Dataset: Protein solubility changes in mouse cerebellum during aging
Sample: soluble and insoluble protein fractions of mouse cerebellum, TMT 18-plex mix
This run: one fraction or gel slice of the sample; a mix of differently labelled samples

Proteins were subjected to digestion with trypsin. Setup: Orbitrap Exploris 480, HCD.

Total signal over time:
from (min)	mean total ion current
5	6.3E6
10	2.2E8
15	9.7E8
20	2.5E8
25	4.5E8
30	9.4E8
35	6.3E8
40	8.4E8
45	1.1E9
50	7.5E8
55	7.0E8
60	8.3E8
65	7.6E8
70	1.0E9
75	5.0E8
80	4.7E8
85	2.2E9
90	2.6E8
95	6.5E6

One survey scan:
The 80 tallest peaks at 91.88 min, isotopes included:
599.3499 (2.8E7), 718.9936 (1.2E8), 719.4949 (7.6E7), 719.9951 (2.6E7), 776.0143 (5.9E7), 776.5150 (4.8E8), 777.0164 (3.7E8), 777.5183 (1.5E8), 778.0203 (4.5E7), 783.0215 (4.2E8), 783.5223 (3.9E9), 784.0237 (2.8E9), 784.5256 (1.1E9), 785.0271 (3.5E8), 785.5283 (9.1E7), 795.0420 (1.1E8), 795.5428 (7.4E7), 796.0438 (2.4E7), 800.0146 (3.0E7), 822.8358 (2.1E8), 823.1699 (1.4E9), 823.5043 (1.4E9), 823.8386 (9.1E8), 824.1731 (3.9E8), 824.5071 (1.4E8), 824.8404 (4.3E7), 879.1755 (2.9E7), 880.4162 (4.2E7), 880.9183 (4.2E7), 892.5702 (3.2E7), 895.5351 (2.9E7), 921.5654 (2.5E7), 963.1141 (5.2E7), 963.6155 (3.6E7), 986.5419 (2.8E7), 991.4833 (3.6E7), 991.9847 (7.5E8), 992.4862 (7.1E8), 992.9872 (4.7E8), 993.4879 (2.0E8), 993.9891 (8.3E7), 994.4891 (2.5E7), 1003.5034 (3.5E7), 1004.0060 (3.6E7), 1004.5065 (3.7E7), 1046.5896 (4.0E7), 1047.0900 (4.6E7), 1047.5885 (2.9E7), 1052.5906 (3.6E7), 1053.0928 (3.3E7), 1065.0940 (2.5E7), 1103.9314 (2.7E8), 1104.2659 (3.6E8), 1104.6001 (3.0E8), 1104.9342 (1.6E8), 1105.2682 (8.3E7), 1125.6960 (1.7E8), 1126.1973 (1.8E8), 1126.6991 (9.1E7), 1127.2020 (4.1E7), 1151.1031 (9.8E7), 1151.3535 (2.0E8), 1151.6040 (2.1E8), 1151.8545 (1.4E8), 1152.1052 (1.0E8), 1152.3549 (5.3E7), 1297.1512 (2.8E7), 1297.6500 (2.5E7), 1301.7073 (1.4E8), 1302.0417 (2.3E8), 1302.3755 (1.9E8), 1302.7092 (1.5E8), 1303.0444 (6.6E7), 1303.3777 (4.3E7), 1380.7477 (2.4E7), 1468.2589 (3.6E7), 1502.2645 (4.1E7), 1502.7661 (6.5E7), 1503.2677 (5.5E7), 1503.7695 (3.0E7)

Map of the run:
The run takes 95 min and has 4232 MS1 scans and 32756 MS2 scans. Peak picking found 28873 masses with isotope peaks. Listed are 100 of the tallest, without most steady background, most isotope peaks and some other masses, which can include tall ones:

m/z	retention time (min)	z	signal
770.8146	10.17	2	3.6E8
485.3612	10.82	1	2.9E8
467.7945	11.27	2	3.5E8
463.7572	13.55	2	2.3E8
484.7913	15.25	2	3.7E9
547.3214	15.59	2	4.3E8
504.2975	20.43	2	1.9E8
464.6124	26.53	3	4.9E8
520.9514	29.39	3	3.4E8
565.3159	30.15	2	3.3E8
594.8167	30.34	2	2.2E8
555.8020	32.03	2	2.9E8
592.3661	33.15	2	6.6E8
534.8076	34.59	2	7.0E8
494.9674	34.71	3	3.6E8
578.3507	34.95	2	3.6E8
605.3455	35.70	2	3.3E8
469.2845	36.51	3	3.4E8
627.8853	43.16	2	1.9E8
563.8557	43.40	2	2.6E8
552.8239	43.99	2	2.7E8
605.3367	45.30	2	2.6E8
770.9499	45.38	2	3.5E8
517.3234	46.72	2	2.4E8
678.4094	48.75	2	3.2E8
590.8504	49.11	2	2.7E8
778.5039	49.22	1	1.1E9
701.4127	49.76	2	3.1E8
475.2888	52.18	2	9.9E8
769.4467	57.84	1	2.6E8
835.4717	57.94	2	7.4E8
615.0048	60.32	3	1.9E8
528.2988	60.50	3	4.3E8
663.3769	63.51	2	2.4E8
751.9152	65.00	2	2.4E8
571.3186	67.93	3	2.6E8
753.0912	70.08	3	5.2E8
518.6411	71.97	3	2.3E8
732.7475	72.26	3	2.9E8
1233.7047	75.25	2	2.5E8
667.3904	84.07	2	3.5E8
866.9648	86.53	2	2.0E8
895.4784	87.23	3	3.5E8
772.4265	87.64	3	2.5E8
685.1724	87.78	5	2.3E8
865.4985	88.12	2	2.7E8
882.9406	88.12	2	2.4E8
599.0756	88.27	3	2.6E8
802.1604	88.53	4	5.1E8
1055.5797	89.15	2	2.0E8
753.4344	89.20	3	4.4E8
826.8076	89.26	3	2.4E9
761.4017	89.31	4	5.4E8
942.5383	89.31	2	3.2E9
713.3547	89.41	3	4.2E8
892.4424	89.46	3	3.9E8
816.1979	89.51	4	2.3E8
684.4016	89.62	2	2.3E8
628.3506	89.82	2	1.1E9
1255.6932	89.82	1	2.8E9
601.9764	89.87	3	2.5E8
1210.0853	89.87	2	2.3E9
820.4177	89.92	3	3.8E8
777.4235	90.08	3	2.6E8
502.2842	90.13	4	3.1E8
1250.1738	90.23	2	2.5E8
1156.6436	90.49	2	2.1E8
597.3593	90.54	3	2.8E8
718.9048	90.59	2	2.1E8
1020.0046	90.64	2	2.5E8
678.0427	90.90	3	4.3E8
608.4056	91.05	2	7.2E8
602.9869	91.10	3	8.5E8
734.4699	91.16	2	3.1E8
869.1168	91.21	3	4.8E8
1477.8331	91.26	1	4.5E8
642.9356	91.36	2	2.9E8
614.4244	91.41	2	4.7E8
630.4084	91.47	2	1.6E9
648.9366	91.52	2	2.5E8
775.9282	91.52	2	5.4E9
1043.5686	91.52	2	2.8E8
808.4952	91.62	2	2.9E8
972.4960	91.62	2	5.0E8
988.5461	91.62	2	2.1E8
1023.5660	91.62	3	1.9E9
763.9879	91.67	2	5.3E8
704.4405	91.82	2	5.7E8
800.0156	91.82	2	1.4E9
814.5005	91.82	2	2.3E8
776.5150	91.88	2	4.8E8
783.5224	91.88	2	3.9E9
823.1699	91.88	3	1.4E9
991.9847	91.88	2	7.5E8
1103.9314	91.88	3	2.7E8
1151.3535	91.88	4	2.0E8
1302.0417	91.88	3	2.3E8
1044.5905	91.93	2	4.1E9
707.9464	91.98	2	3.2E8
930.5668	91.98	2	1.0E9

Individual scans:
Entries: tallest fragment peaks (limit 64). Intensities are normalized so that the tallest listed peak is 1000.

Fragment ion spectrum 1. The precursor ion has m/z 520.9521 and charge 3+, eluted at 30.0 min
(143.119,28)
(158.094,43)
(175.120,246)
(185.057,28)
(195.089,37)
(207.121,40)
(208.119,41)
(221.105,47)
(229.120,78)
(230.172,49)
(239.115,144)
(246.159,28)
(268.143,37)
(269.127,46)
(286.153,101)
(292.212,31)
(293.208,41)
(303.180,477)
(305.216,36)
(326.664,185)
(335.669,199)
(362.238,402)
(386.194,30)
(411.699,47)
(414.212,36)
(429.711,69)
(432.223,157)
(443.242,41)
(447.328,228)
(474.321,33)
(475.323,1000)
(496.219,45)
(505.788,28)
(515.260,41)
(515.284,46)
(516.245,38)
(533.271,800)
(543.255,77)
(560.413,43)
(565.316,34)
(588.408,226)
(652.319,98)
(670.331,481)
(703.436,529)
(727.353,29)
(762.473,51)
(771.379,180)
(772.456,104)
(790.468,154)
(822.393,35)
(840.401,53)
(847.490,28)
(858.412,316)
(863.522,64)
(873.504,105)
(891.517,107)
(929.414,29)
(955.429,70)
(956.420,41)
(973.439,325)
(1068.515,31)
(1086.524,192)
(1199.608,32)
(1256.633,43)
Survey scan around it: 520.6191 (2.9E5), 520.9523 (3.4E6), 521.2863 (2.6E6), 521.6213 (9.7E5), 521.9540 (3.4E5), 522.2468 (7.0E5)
Proposed peptide: [+304.2071]-GIIDSTHTEQR (confident)
From: Plasma membrane calcium-transporting ATPase 2 (Atp2b2, Q9R0K7)
Assignments: 158.094 -> y1-17; 175.120 -> y1; 221.105 -> internal TH-18; 229.120 -> internal ID; 239.115 -> internal TH; 286.153 -> y2-17; 303.180 -> y2; 305.216 -> intact tag; 326.664 -> y5-18^2; 335.669 -> y5^2; 362.238 -> b1; 386.194 -> y6^2; 414.212 -> y3-18; 429.711 -> y7^2; 432.223 -> y3; 447.328 -> a2; 475.323 -> b2; 496.219 -> internal HTEQ; 505.788 -> b7-18^2; 515.260 -> y4-18; 516.245 -> y4-17; 533.271 -> y4; 560.413 -> a3; 565.316 -> b8^2; 588.408 -> b3; 652.319 -> y5-18; 670.331 -> y5; 703.436 -> b4; 762.473 -> a5; 771.379 -> y6; 772.456 -> b5-18; 790.468 -> b5; 840.401 -> y7-18; 858.412 -> y7; 863.522 -> a6; 873.504 -> b6-18; 891.517 -> b6; 955.429 -> y8-18; 956.420 -> y8-17; 973.439 -> y8; 1068.515 -> y9-18; 1086.524 -> y9; 1199.608 -> y10

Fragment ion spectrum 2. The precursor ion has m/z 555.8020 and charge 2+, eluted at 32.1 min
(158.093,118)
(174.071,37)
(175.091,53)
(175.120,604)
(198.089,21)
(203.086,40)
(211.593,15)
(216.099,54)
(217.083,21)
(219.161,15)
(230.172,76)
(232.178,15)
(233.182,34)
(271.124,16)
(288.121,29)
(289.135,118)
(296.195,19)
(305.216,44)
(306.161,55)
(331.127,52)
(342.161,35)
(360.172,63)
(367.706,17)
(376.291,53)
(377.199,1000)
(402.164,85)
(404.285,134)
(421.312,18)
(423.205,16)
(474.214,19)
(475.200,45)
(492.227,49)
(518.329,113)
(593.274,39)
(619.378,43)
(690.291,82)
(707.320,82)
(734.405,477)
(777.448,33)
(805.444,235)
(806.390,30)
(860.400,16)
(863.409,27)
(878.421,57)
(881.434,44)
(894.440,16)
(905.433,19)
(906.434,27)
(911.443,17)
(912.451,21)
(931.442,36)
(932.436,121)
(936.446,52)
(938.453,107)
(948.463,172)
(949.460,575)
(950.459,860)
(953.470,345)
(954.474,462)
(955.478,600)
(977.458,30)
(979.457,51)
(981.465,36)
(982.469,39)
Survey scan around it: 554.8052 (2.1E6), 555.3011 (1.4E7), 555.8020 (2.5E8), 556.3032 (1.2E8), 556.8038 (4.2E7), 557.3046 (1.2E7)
Proposed peptide: [+304.2071]-VNTDAMR (confident)
From: Neurofilament heavy polypeptide (Nefh, P19246)
Assignments: 158.093 -> y1-17; 175.091 -> internal AM-28; 175.120 -> y1; 198.089 -> internal NT-18; 203.086 -> internal AM; 216.099 -> internal NT; 217.083 -> internal TD; 288.121 -> internal TDA; 289.135 -> y2-17; 305.216 -> intact tag; 306.161 -> y2; 331.127 -> internal NTD; 360.172 -> y3-17; 376.291 -> a1; 377.199 -> y3; 402.164 -> internal NTDA; 404.285 -> b1; 474.214 -> y4-18; 475.200 -> y4-17; 492.227 -> y4; 518.329 -> b2; 593.274 -> y5; 619.378 -> b3; 690.291 -> y6-17; 707.320 -> y6; 734.405 -> b4; 777.448 -> a5; 805.444 -> b5

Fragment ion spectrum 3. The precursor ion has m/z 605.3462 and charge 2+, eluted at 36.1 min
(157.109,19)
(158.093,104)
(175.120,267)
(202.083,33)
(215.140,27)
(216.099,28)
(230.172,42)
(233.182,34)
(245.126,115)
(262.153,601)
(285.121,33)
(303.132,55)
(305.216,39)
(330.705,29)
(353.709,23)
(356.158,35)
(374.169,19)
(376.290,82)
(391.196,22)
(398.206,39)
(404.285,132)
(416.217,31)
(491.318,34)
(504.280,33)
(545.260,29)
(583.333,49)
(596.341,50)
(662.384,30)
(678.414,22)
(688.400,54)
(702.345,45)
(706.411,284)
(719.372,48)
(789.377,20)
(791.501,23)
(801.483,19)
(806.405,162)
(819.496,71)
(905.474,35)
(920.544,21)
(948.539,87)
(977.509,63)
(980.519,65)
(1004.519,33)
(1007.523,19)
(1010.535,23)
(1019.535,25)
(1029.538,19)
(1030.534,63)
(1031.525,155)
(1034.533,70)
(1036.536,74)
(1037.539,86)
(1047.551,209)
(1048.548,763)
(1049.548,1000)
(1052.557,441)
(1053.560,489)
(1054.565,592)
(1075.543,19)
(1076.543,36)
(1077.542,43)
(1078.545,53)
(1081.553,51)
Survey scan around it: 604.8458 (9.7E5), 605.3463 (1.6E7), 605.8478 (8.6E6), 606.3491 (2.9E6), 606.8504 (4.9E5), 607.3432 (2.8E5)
Proposed peptide: [+304.2071]-VSNTLESR (confident)
From: V-type proton ATPase subunit E 1 (Atp6v1e1, P50518) (or a close relative)
Assignments: 157.109 -> y1-18; 158.093 -> y1-17; 175.120 -> y1; 245.126 -> y2-17; 262.153 -> y2; 285.121 -> internal SNT-18; 303.132 -> internal SNT; 305.216 -> intact tag; 374.169 -> y3-17; 376.290 -> a1; 391.196 -> y3; 404.285 -> b1; 416.217 -> internal SNTL; 491.318 -> b2; 504.280 -> y4; 596.341 -> precursor-18^2; 678.414 -> a4; 688.400 -> b4-18; 702.345 -> y6-17; 706.411 -> b4; 719.372 -> y6; 789.377 -> y7-17; 791.501 -> a5; 801.483 -> b5-18; 806.405 -> y7; 819.496 -> b5; 920.544 -> a6; 948.539 -> b6

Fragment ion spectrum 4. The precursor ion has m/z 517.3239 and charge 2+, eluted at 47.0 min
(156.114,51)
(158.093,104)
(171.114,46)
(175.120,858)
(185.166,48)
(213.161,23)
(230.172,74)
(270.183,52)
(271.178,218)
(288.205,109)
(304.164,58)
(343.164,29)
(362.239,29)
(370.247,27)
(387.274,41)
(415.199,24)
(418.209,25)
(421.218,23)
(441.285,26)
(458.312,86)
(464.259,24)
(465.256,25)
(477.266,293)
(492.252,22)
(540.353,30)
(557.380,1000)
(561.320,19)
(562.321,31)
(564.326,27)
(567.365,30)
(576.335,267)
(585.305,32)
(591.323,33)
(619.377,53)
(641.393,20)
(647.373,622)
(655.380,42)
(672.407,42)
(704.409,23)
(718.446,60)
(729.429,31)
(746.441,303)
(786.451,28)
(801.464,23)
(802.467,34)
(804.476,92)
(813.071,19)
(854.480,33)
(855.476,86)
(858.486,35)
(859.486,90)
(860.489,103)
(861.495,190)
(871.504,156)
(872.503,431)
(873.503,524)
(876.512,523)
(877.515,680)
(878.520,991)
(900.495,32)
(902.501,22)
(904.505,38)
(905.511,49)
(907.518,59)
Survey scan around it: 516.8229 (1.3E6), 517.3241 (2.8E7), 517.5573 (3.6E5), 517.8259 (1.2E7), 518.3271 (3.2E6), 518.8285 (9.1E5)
Proposed peptide: [+304.2071]-GDVAVIR (confident)
From: Trifunctional enzyme subunit alpha, mitochondrial (Hadha, Q8BMS1)
Assignments: 158.093 -> y1-17; 171.114 -> internal VA; 175.120 -> y1; 185.166 -> internal VI-28; 213.161 -> internal VI; 270.183 -> internal VAV; 271.178 -> y2-17; 288.205 -> y2; 362.239 -> b1; 370.247 -> y3-17; 387.274 -> y3; 441.285 -> y4-17; 458.312 -> y4; 477.266 -> b2; 540.353 -> y5-17; 557.380 -> y5; 576.335 -> b3; 619.377 -> a4; 647.373 -> b4; 655.380 -> y6-17; 672.407 -> y6; 718.446 -> a5; 746.441 -> b5

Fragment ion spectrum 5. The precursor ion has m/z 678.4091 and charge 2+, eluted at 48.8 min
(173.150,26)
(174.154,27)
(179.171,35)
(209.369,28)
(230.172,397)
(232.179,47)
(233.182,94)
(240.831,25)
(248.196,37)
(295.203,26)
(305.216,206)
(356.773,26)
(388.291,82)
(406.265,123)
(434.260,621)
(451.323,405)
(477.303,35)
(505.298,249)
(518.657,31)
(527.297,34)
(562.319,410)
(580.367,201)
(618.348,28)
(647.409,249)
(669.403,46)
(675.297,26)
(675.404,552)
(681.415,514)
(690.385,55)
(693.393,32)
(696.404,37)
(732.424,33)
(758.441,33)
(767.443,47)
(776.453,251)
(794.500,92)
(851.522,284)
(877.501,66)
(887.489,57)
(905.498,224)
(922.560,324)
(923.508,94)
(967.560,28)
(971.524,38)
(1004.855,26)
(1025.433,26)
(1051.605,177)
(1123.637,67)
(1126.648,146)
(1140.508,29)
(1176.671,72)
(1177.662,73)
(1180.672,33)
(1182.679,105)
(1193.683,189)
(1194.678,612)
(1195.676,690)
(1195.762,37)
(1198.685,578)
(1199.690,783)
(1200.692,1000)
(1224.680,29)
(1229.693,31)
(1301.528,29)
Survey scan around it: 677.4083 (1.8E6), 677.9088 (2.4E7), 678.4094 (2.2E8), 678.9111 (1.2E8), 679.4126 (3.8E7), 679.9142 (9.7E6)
Proposed peptide: [+304.2071]-EAGITEK[+304.2071] (confident)
From: Triosephosphate isomerase (Tpi1, P17751)
Assignments: 305.216 -> intact tag; 406.265 -> a1; 434.260 -> b1; 451.323 -> y1; 477.303 -> a2; 505.298 -> b2; 562.319 -> b3; 580.367 -> y2; 647.409 -> a4; 669.403 -> precursor-18^2; 675.404 -> b4; 681.415 -> y3; 758.441 -> b5-18; 776.453 -> b5; 794.500 -> y4; 851.522 -> y5; 877.501 -> a6; 887.489 -> b6-18; 905.498 -> b6; 922.560 -> y6

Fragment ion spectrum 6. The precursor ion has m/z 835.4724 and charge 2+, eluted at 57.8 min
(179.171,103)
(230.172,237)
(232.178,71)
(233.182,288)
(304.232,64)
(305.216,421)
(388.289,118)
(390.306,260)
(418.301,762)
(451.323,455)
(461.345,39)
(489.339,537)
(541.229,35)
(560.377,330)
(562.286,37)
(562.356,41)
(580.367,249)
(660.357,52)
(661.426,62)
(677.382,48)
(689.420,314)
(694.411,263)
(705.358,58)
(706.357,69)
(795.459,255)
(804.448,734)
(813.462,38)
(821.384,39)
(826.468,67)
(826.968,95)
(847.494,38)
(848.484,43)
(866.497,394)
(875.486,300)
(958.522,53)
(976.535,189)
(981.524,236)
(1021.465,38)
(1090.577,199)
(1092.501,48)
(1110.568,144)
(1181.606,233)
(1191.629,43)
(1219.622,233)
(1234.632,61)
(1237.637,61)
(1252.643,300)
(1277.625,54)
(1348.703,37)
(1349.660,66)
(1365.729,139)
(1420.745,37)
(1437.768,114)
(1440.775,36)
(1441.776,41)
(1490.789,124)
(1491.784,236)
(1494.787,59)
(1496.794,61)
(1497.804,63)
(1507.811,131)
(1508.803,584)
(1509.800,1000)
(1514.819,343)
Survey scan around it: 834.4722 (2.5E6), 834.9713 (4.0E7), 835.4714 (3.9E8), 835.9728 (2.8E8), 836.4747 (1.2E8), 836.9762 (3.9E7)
Proposed peptide: [+304.2071]-LAAEDATNEK[+304.2071] (confident)
From: Neurofilament light polypeptide (Nefl, P08551)
Assignments: 305.216 -> intact tag; 390.306 -> a1; 418.301 -> b1; 451.323 -> y1; 461.345 -> a2; 489.339 -> b2; 560.377 -> b3; 562.356 -> y2-18; 580.367 -> y2; 661.426 -> a4; 677.382 -> y3-17; 689.420 -> b4; 694.411 -> y3; 795.459 -> y4; 804.448 -> b5; 826.468 -> precursor-18^2; 826.968 -> precursor-18^2 M+1; 847.494 -> a6; 848.484 -> y5-18; 866.497 -> y5; 875.486 -> b6; 958.522 -> b7-18; 976.535 -> b7; 981.524 -> y6; 1090.577 -> b8; 1110.568 -> y7; 1181.606 -> y8; 1191.629 -> a9; 1219.622 -> b9; 1234.632 -> y9-18; 1252.643 -> y9

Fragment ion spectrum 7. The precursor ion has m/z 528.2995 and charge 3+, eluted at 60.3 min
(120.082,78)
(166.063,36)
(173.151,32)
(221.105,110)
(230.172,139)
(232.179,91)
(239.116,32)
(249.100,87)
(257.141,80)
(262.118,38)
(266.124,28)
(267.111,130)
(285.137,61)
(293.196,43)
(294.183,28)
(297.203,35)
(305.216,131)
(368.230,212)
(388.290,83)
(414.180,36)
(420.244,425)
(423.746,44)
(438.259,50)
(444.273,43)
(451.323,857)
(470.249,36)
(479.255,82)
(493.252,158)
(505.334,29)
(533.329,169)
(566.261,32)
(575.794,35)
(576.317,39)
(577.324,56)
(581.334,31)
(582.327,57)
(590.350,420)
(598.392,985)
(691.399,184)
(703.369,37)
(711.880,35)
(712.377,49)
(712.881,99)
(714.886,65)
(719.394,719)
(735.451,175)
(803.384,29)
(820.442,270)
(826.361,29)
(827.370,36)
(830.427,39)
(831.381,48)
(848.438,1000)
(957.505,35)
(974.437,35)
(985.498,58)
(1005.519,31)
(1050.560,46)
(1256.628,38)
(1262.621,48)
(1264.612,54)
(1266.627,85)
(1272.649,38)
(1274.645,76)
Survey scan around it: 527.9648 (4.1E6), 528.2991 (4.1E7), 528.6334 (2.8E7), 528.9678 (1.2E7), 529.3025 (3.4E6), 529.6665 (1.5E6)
Proposed peptide: [+304.2071]-DLGEEHFK[+304.2071] (confident)
From: Albumin (ALB, P02769, Bos taurus), a common contaminant
Assignments: 120.082 -> F immonium; 239.116 -> internal EH-28; 249.100 -> internal EH-18; 257.141 -> internal HF-28; 267.111 -> internal EH; 285.137 -> internal HF; 305.216 -> intact tag; 368.230 -> y3^2; 414.180 -> internal EHF; 420.244 -> b1; 423.746 -> y4-18^2; 451.323 -> y1; 493.252 -> b6^2; 505.334 -> a2; 533.329 -> b2; 582.327 -> y7^2; 590.350 -> b3; 598.392 -> y2; 691.399 -> a4; 719.394 -> b4; 735.451 -> y3; 820.442 -> a5; 830.427 -> b5-18; 848.438 -> b5; 957.505 -> a6; 985.498 -> b6; 1050.560 -> y6

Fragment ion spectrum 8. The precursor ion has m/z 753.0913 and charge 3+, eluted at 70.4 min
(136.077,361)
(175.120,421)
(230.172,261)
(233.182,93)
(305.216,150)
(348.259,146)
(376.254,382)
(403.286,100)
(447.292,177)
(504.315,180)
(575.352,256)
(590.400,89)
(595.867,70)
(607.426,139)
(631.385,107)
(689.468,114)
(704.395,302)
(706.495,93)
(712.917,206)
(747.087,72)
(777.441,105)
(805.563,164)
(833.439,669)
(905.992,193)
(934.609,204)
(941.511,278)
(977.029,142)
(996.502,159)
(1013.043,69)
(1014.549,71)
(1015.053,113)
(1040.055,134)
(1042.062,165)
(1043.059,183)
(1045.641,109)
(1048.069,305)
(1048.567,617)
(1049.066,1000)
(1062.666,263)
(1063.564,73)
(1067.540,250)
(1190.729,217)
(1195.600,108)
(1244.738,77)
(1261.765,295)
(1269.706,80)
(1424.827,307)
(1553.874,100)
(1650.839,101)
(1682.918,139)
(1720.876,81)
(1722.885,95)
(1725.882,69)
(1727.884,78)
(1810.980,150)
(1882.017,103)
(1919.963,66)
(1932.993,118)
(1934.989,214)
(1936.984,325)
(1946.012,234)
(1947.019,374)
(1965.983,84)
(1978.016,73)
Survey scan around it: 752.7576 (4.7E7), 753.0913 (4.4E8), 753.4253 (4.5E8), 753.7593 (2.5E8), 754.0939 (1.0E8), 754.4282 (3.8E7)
Proposed peptide: [+304.2071]-AAGAEEYAQQEVVK[+304.2071]R (confident)
From: 2',3'-cyclic-nucleotide 3'-phosphodiesterase (Cnp, P16330)
Assignments: 136.077 -> Y immonium; 175.120 -> y1; 305.216 -> intact tag; 348.259 -> a1; 376.254 -> b1; 403.286 -> y4^2; 447.292 -> b2; 504.315 -> b3; 575.352 -> b4; 590.400 -> y2-17; 595.867 -> y7^2; 607.426 -> y2; 631.385 -> y8^2; 689.468 -> y3-17; 704.395 -> b5; 706.495 -> y3; 712.917 -> y9^2; 747.087 -> precursor-18^3; 777.441 -> y10^2; 805.563 -> y4; 833.439 -> b6; 905.992 -> y13^2; 934.609 -> y5; 941.511 -> y14^2; 996.502 -> b7; 1045.641 -> y6-17; 1062.666 -> y6; 1067.540 -> b8; 1190.729 -> y7; 1195.600 -> b9; 1244.738 -> y8-17; 1261.765 -> y8; 1424.827 -> y9; 1553.874 -> y10; 1650.839 -> b13; 1682.918 -> y11; 1810.980 -> y13; 1882.017 -> y14

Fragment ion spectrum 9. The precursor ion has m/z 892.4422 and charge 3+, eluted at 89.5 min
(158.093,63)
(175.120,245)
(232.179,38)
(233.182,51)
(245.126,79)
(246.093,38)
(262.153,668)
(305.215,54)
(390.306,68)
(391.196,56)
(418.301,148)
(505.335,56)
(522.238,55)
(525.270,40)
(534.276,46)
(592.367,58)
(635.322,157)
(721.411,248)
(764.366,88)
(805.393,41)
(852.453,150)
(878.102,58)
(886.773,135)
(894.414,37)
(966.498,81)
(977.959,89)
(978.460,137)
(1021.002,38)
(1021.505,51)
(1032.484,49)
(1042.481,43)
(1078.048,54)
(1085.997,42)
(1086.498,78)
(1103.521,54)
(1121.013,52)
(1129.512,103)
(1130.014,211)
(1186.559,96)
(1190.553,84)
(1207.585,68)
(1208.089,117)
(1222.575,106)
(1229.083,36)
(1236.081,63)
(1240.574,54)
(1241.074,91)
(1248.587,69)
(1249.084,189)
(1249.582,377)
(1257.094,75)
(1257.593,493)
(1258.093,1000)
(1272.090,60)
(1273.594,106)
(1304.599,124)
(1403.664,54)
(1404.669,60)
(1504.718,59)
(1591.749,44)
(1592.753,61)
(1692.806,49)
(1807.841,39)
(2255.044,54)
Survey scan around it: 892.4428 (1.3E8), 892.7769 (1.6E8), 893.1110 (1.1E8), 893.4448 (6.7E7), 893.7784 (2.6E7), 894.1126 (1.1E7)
Proposed peptide: [+304.2071]-LSSEMNTSTVNSAREELMESR (confident)
From: Lamin-B1 (Lmnb1, P14733)
Assignments: 158.093 -> y1-17; 175.120 -> y1; 245.126 -> y2-17; 246.093 -> internal MN; 262.153 -> y2; 305.215 -> intact tag; 390.306 -> a1; 391.196 -> y3; 418.301 -> b1; 505.335 -> b2; 522.238 -> y4; 592.367 -> b3; 635.322 -> y5; 721.411 -> b4; 764.366 -> y6; 852.453 -> b5; 886.773 -> precursor-17^3; 966.498 -> b6; 977.959 -> y17^2; 978.460 -> y17^2 M+1; 1021.002 -> b16^2; 1021.505 -> b16^2 M+1; 1032.484 -> y8-17; 1042.481 -> y18^2; 1085.997 -> y19^2; 1086.498 -> y19^2 M+1; 1103.521 -> y9-17; 1129.512 -> y20^2; 1130.014 -> y20^2 M+1; 1190.553 -> y10-17; 1207.585 -> y10; 1304.599 -> y11-17; 1403.664 -> y12-17; 1404.669 -> y12-17 M+1; 1504.718 -> y13-17; 1591.749 -> y14-17; 1592.753 -> y14-17 M+1; 1692.806 -> y15-17

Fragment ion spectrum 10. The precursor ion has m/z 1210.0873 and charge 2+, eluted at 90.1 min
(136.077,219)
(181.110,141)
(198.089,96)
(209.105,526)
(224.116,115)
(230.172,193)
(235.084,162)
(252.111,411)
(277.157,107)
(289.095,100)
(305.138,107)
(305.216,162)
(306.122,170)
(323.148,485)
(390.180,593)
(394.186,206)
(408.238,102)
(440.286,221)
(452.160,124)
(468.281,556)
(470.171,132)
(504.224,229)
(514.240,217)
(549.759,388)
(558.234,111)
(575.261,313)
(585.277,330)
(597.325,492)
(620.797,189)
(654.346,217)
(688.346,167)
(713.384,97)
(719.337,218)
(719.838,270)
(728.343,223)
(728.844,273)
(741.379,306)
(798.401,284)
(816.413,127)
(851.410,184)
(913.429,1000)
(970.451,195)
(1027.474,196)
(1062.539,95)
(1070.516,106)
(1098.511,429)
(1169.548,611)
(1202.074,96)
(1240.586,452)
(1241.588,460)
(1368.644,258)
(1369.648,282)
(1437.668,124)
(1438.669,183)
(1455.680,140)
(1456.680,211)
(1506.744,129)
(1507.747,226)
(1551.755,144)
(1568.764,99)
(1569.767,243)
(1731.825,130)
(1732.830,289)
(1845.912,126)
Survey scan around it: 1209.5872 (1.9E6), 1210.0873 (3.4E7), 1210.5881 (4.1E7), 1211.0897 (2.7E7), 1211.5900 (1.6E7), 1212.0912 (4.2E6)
Proposed peptide: [+304.2071]-YEGSGDGGAAAQSLYIANHAY (confident)
From: Fructose-bisphosphate aldolase C (Aldoc, P05063)
Assignments: 136.077 -> Y immonium; 181.110 -> internal HA-28; 209.105 -> internal HA; 224.116 -> internal NH-28; 252.111 -> internal NH; 277.157 -> internal LY; 305.216 -> intact tag; 323.148 -> internal ANH; 390.180 -> y3; 394.186 -> internal ANHA; 440.286 -> a1; 468.281 -> b1; 504.224 -> y4; 558.234 -> y5-17; 575.261 -> y5; 597.325 -> b2; 654.346 -> b3; 688.346 -> y6; 713.384 -> a4; 741.379 -> b4; 798.401 -> b5; 851.410 -> y7; 913.429 -> b6; 970.451 -> b7; 1027.474 -> b8; 1070.516 -> a9; 1098.511 -> b9; 1169.548 -> b10; 1240.586 -> b11; 1241.588 -> b11 M+1; 1368.644 -> b12; 1369.648 -> b12 M+1; 1437.668 -> b13-18; 1438.669 -> b13-18 M+1; 1455.680 -> b13; 1456.680 -> b13 M+1; 1506.744 -> y15; 1507.747 -> y15 M+1; 1568.764 -> b14; 1731.825 -> b15

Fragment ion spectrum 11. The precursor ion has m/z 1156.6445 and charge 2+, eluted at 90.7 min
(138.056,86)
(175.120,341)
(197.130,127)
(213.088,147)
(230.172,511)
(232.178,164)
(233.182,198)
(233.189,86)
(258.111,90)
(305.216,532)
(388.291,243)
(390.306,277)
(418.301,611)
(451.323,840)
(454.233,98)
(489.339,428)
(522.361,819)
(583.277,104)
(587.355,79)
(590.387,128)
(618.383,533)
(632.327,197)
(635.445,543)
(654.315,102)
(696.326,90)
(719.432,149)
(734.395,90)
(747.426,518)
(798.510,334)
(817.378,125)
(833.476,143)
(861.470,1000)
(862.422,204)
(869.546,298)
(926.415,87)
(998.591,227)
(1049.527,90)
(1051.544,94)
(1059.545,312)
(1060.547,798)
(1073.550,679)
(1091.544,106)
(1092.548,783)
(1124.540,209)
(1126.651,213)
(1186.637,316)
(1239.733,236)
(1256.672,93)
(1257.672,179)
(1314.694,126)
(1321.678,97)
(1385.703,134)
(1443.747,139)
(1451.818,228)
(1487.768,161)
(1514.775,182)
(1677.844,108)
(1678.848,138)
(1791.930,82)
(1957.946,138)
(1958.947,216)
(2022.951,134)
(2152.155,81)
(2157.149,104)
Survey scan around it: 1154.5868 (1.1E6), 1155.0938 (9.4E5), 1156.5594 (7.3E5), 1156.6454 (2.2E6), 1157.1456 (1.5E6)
Proposed peptide: [+304.2071]-LAEENPDLQEAYIAK[+304.2071] (confident)
From: Ganglioside-induced differentiation-associated protein 1 (Gdap1, O88741)
Assignments: 213.088 -> internal PD; 258.111 -> internal QE; 305.216 -> intact tag; 390.306 -> a1; 418.301 -> b1; 451.323 -> y1; 454.233 -> internal PDLQ; 489.339 -> b2; 522.361 -> y2; 583.277 -> internal PDLQE; 590.387 -> a3; 618.383 -> b3; 635.445 -> y3; 654.315 -> internal PDLQEA; 719.432 -> a4; 747.426 -> b4; 798.510 -> y4; 833.476 -> a5; 861.470 -> b5; 869.546 -> y5; 998.591 -> y6; 1073.550 -> b7; 1126.651 -> y7; 1186.637 -> b8; 1239.733 -> y8; 1314.694 -> b9; 1443.747 -> b10; 1451.818 -> y10; 1514.775 -> b11; 1677.844 -> b12; 1678.848 -> b12 M+1

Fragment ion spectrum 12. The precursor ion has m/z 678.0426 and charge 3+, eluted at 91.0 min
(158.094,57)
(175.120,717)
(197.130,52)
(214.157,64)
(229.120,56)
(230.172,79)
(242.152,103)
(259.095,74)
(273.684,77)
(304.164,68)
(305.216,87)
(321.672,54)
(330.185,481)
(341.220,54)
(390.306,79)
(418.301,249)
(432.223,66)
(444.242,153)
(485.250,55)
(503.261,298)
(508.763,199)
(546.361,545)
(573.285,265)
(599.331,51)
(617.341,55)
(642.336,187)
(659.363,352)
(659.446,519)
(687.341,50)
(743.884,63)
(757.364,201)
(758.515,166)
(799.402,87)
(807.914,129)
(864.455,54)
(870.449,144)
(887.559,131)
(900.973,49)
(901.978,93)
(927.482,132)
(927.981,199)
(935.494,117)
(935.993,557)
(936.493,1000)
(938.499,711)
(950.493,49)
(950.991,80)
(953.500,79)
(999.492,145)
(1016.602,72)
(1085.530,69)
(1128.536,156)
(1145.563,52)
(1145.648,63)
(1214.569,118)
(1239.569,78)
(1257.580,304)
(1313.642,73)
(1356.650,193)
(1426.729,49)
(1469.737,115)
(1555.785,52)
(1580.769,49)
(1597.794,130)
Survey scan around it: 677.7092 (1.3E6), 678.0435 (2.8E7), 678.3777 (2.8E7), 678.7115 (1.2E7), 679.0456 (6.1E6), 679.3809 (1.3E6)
Proposed peptide: [+304.2071]-IQLVEEELDRAQER (confident)
From: Isoform 2 of Tropomyosin alpha-3 chain (Tpm3, P21107-2) (or a close relative)
Assignments: 158.094 -> y1-17; 175.120 -> y1; 214.157 -> internal QL-28; 229.120 -> internal VE; 242.152 -> internal QL; 259.095 -> internal EE; 304.164 -> y2; 305.216 -> intact tag; 321.672 -> y5-17^2; 330.185 -> y5^2; 341.220 -> internal QLV; 390.306 -> a1; 418.301 -> b1; 432.223 -> y3; 444.242 -> y7^2; 485.250 -> y4-18; 503.261 -> y4; 508.763 -> y8^2; 546.361 -> b2; 573.285 -> y9^2; 642.336 -> y5-17; 659.363 -> y5; 659.446 -> b3; 687.341 -> y11^2; 743.884 -> y12^2; 757.364 -> y6-17; 758.515 -> b4; 799.402 -> y13-17^2; 807.914 -> y13^2; 870.449 -> y7-17; 887.559 -> b5; 999.492 -> y8-17; 1016.602 -> b6; 1128.536 -> y9-17; 1145.563 -> y9; 1145.648 -> b7; 1257.580 -> y10-17; 1356.650 -> y11-17; 1469.737 -> y12-17; 1597.794 -> y13-17

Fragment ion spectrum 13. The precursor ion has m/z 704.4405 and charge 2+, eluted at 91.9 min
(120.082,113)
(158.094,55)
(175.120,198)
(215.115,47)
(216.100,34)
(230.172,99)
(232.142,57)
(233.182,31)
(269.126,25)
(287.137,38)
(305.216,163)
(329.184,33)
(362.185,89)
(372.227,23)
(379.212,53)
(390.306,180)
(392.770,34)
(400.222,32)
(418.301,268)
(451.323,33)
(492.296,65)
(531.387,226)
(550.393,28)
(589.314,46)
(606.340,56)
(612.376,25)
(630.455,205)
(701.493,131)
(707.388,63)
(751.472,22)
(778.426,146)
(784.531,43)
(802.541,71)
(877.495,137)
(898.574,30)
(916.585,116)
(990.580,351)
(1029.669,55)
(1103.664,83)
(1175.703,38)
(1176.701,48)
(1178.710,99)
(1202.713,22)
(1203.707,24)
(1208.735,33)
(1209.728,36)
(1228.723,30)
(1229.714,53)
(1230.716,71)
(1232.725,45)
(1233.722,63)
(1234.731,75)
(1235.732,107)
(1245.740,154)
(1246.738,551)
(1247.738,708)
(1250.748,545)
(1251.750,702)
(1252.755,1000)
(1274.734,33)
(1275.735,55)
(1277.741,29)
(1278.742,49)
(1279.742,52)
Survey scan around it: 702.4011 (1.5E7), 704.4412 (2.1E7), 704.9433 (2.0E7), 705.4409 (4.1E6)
Proposed peptide: [+304.2071]-ILVATNLFGR (confident)
From: ATP-dependent RNA helicase DDX39A (Ddx39a, Q8VDW0) (or a close relative)
Assignments: 120.082 -> F immonium; 158.094 -> y1-17; 175.120 -> y1; 215.115 -> y2-17; 232.142 -> y2; 269.126 -> internal ATN-18; 287.137 -> internal ATN; 305.216 -> intact tag; 329.184 -> internal TNL; 362.185 -> y3-17; 379.212 -> y3; 390.306 -> a1; 400.222 -> internal ATNL; 418.301 -> b1; 492.296 -> y4; 531.387 -> b2; 589.314 -> y5-17; 606.340 -> y5; 630.455 -> b3; 701.493 -> b4; 707.388 -> y6; 778.426 -> y7; 784.531 -> b5-18; 802.541 -> b5; 877.495 -> y8; 898.574 -> b6-18; 916.585 -> b6; 990.580 -> y9; 1029.669 -> b7

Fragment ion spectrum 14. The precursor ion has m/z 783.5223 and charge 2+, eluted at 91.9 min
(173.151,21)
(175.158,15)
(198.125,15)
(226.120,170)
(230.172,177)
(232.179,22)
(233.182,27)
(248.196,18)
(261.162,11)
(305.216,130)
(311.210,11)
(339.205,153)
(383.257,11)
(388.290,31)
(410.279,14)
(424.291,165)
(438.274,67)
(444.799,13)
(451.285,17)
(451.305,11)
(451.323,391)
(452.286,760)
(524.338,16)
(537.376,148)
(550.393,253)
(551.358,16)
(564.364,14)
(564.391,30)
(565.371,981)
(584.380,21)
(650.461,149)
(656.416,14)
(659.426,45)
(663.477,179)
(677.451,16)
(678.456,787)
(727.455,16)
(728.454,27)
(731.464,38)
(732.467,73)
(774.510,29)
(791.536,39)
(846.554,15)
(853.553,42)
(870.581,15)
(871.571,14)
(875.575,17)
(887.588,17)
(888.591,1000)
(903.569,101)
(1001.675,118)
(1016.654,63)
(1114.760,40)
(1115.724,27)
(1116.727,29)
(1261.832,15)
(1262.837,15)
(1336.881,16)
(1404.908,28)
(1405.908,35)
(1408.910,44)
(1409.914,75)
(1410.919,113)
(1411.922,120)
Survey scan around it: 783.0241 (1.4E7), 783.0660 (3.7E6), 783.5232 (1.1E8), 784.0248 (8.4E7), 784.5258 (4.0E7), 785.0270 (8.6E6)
Proposed peptide: [+304.2071]-FIIPQIVK[+304.2071] (confident)
From: L-lactate dehydrogenase B chain (Ldhb, P16125)
Assignments: 198.125 -> internal PQ-28; 226.120 -> internal PQ; 305.216 -> intact tag; 339.205 -> internal IPQ; 424.291 -> a1; 438.274 -> internal PQIV; 444.799 -> y5^2; 451.323 -> y1; 452.286 -> b1; 537.376 -> a2; 550.393 -> y2; 565.371 -> b2; 650.461 -> a3; 663.477 -> y3; 678.456 -> b3; 774.510 -> precursor-18^2; 791.536 -> y4; 871.571 -> y5-17; 875.575 -> a5; 888.591 -> y5; 903.569 -> b5; 1001.675 -> y6; 1016.654 -> b6; 1114.760 -> y7; 1115.724 -> b7; 1116.727 -> b7 M+1

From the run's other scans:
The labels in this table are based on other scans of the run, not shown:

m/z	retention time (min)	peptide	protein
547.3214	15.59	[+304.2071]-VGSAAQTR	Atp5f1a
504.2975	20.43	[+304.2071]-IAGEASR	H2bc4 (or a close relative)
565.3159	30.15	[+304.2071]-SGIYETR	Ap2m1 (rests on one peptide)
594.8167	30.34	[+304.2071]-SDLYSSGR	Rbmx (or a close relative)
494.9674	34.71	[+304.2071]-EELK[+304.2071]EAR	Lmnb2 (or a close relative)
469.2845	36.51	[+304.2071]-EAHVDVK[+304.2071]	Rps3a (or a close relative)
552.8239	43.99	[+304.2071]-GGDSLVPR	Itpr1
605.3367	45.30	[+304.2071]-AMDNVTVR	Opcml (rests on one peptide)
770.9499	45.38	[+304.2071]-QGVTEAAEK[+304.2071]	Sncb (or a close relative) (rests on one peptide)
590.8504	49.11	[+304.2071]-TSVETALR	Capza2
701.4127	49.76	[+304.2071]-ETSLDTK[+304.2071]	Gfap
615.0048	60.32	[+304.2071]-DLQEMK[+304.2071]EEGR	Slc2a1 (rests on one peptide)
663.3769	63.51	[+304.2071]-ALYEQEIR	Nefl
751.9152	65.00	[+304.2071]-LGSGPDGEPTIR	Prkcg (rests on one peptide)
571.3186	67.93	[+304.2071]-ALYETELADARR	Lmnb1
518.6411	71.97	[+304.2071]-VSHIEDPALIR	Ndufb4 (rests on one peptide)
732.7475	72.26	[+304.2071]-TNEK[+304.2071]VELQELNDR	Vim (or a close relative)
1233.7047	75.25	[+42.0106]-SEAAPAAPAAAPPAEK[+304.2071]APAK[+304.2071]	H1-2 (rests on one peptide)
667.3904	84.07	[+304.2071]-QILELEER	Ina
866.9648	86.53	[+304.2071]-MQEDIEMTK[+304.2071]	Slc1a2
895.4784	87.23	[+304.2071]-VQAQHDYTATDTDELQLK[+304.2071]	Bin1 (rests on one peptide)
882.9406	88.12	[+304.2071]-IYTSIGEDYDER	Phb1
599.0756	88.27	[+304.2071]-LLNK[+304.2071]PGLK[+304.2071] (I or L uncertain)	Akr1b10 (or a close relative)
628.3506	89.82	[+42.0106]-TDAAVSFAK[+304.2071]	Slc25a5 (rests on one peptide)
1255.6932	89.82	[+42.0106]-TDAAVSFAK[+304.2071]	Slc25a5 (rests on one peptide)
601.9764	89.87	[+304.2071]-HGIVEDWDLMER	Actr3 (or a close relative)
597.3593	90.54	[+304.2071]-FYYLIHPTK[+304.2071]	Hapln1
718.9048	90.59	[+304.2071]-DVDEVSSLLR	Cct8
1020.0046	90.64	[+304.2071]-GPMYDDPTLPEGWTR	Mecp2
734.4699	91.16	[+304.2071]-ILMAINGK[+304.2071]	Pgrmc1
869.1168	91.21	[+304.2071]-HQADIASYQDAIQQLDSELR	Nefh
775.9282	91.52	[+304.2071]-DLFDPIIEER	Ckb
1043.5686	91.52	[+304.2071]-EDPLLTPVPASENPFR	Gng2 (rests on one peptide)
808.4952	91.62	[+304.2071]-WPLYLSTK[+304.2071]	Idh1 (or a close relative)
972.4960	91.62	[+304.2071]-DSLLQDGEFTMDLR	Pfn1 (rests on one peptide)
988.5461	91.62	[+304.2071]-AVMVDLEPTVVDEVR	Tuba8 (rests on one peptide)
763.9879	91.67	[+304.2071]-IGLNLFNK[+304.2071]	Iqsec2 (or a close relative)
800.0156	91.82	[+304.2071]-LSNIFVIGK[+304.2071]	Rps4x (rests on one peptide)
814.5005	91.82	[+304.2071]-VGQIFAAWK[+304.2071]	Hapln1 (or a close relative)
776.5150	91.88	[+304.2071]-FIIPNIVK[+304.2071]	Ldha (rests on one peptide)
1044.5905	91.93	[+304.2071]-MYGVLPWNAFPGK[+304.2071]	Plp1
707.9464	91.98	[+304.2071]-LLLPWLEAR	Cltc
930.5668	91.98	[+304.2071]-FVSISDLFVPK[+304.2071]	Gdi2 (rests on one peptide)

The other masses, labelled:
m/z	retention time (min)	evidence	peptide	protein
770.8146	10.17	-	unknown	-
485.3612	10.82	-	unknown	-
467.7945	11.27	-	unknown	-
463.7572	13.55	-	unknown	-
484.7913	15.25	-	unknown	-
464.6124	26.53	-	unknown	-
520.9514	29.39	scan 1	[+304.2071]-GIIDSTHTEQR	Atp2b2
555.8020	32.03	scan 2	[+304.2071]-VNTDAMR	Nefh
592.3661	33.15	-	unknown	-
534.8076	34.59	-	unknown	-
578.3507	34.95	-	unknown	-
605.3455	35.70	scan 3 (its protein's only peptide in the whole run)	[+304.2071]-VSNTLESR	Atp6v1e1 (or a close relative) (rests on one peptide)
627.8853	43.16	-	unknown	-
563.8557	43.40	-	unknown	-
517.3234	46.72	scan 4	[+304.2071]-GDVAVIR	Hadha
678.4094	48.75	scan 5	[+304.2071]-EAGITEK[+304.2071]	Tpi1
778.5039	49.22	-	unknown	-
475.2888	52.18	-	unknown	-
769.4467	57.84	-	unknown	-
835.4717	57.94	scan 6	[+304.2071]-LAAEDATNEK[+304.2071]	Nefl
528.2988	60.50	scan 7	[+304.2071]-DLGEEHFK[+304.2071]	ALB of Bos taurus, a contaminant
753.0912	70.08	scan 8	[+304.2071]-AAGAEEYAQQEVVK[+304.2071]R	Cnp
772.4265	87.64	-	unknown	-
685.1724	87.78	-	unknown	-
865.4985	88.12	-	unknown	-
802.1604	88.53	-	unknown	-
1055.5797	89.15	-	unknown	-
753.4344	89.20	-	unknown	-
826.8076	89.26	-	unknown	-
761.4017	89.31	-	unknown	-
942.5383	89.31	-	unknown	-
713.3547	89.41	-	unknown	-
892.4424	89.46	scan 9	[+304.2071]-LSSEMNTSTVNSAREELMESR	Lmnb1
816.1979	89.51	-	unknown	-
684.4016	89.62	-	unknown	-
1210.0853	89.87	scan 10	[+304.2071]-YEGSGDGGAAAQSLYIANHAY	Aldoc
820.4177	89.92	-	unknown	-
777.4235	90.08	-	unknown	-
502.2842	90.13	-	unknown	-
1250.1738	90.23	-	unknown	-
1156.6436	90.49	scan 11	[+304.2071]-LAEENPDLQEAYIAK[+304.2071]	Gdap1
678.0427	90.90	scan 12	[+304.2071]-IQLVEEELDRAQER	Tpm3 (or a close relative)
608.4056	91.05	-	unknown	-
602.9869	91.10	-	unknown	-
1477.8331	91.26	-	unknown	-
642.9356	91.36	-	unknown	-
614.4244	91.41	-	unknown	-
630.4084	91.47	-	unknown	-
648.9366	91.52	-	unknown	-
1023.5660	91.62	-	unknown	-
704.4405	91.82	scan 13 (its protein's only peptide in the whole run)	[+304.2071]-ILVATNLFGR	Ddx39a (or a close relative) (rests on one peptide)
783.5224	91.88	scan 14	[+304.2071]-FIIPQIVK[+304.2071]	Ldhb
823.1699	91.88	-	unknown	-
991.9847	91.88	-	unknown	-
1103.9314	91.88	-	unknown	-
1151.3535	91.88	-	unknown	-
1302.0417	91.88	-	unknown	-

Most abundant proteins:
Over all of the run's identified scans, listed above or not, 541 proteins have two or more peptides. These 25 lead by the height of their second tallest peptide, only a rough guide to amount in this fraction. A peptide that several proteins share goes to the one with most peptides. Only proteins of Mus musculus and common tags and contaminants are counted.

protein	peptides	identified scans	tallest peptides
Neurofilament heavy polypeptide (Nefh, P19246)	7	80	4.8E8 2.9E8 1.6E8
Lamin-B1 (Lmnb1, P14733)	3	19	3.9E8 2.6E8 0
Neurofilament light polypeptide (Nefl, P08551)	5	20	7.4E8 2.4E8 2.7E6
Triosephosphate isomerase (Tpi1, P17751)	3	6	3.2E8 2.3E8 1.3E7
Hyaluronan and proteoglycan link protein 1 (Hapln1, Q9QUP5)	2	2	2.8E8 2.3E8
Vimentin (Vim, P20152)	3	32	2.9E8 1.8E8 4.0E6
Plasma membrane calcium-transporting ATPase 2 (Atp2b2, Q9R0K7)	5	68	3.4E8 1.7E8 1.0E8
Inositol 1,4,5-trisphosphate-gated calcium channel ITPR1 (Itpr1, P11881)	7	34	2.7E8 1.3E8 1.1E8
Myelin-associated glycoprotein (Mag, P20917)	3	8	1.7E8 1.3E8 1.3E7
Small ribosomal subunit protein uS11 (Rps14, P62264)	2	11	1.2E8 1.1E8
ADP/ATP translocase 1 (Slc25a4, P48962) (or a close relative)	4	5	1.6E8 7.6E7 3.9E6
aldose reductase (Akr1b10, Q8BIV6)	2	2	2.6E8 7.0E7
Heterogeneous nuclear ribonucleoprotein L (Hnrnpl, Q8R081)	3	18	8.7E7 6.9E7 1.3E6
IQ motif and SEC7 domain-containing protein 2 (Iqsec2, Q5DU25)	6	10	5.3E8 6.4E7 2.8E7
2-oxoglutarate dehydrogenase-like, mitochondrial (Ogdhl, E9Q7L0)	2	18	1.7E8 6.2E7
Glutathione S-transferase Mu 1 (Gstm1, P10649)	3	18	7.3E7 6.0E7 4.9E5
Membrane-associated progesterone receptor component 1 (Pgrmc1, O55022)	2	5	3.1E8 5.3E7
Citrate synthase, mitochondrial (Cs, Q9CZU6)	3	8	1.9E9 5.2E7 4.4E5
Alpha-internexin (Ina, P46660)	4	21	3.5E8 4.7E7 7.6E6
Vesicle-fusing ATPase (Nsf, P46460)	6	12	1.2E8 4.7E7 1.8E7
Albumin (ALB, P02769, Bos taurus), a common contaminant	2	15	4.3E8 4.3E7
Spectrin beta chain (Sptb, Q3UGX2)	6	17	4.7E7 4.1E7 2.8E7
Spectrin alpha chain, non-erythrocytic 1 (Sptan1, P16546)	9	21	8.4E8 3.9E7 2.8E7
Prelamin-A/C (Lmna, P48678)	6	29	1.7E8 3.6E7 1.4E7
G protein-regulated inducer of neurite outgrowth 1 (Gprin1, Q3UNH4)	9	30	4.6E7 3.4E7 1.4E7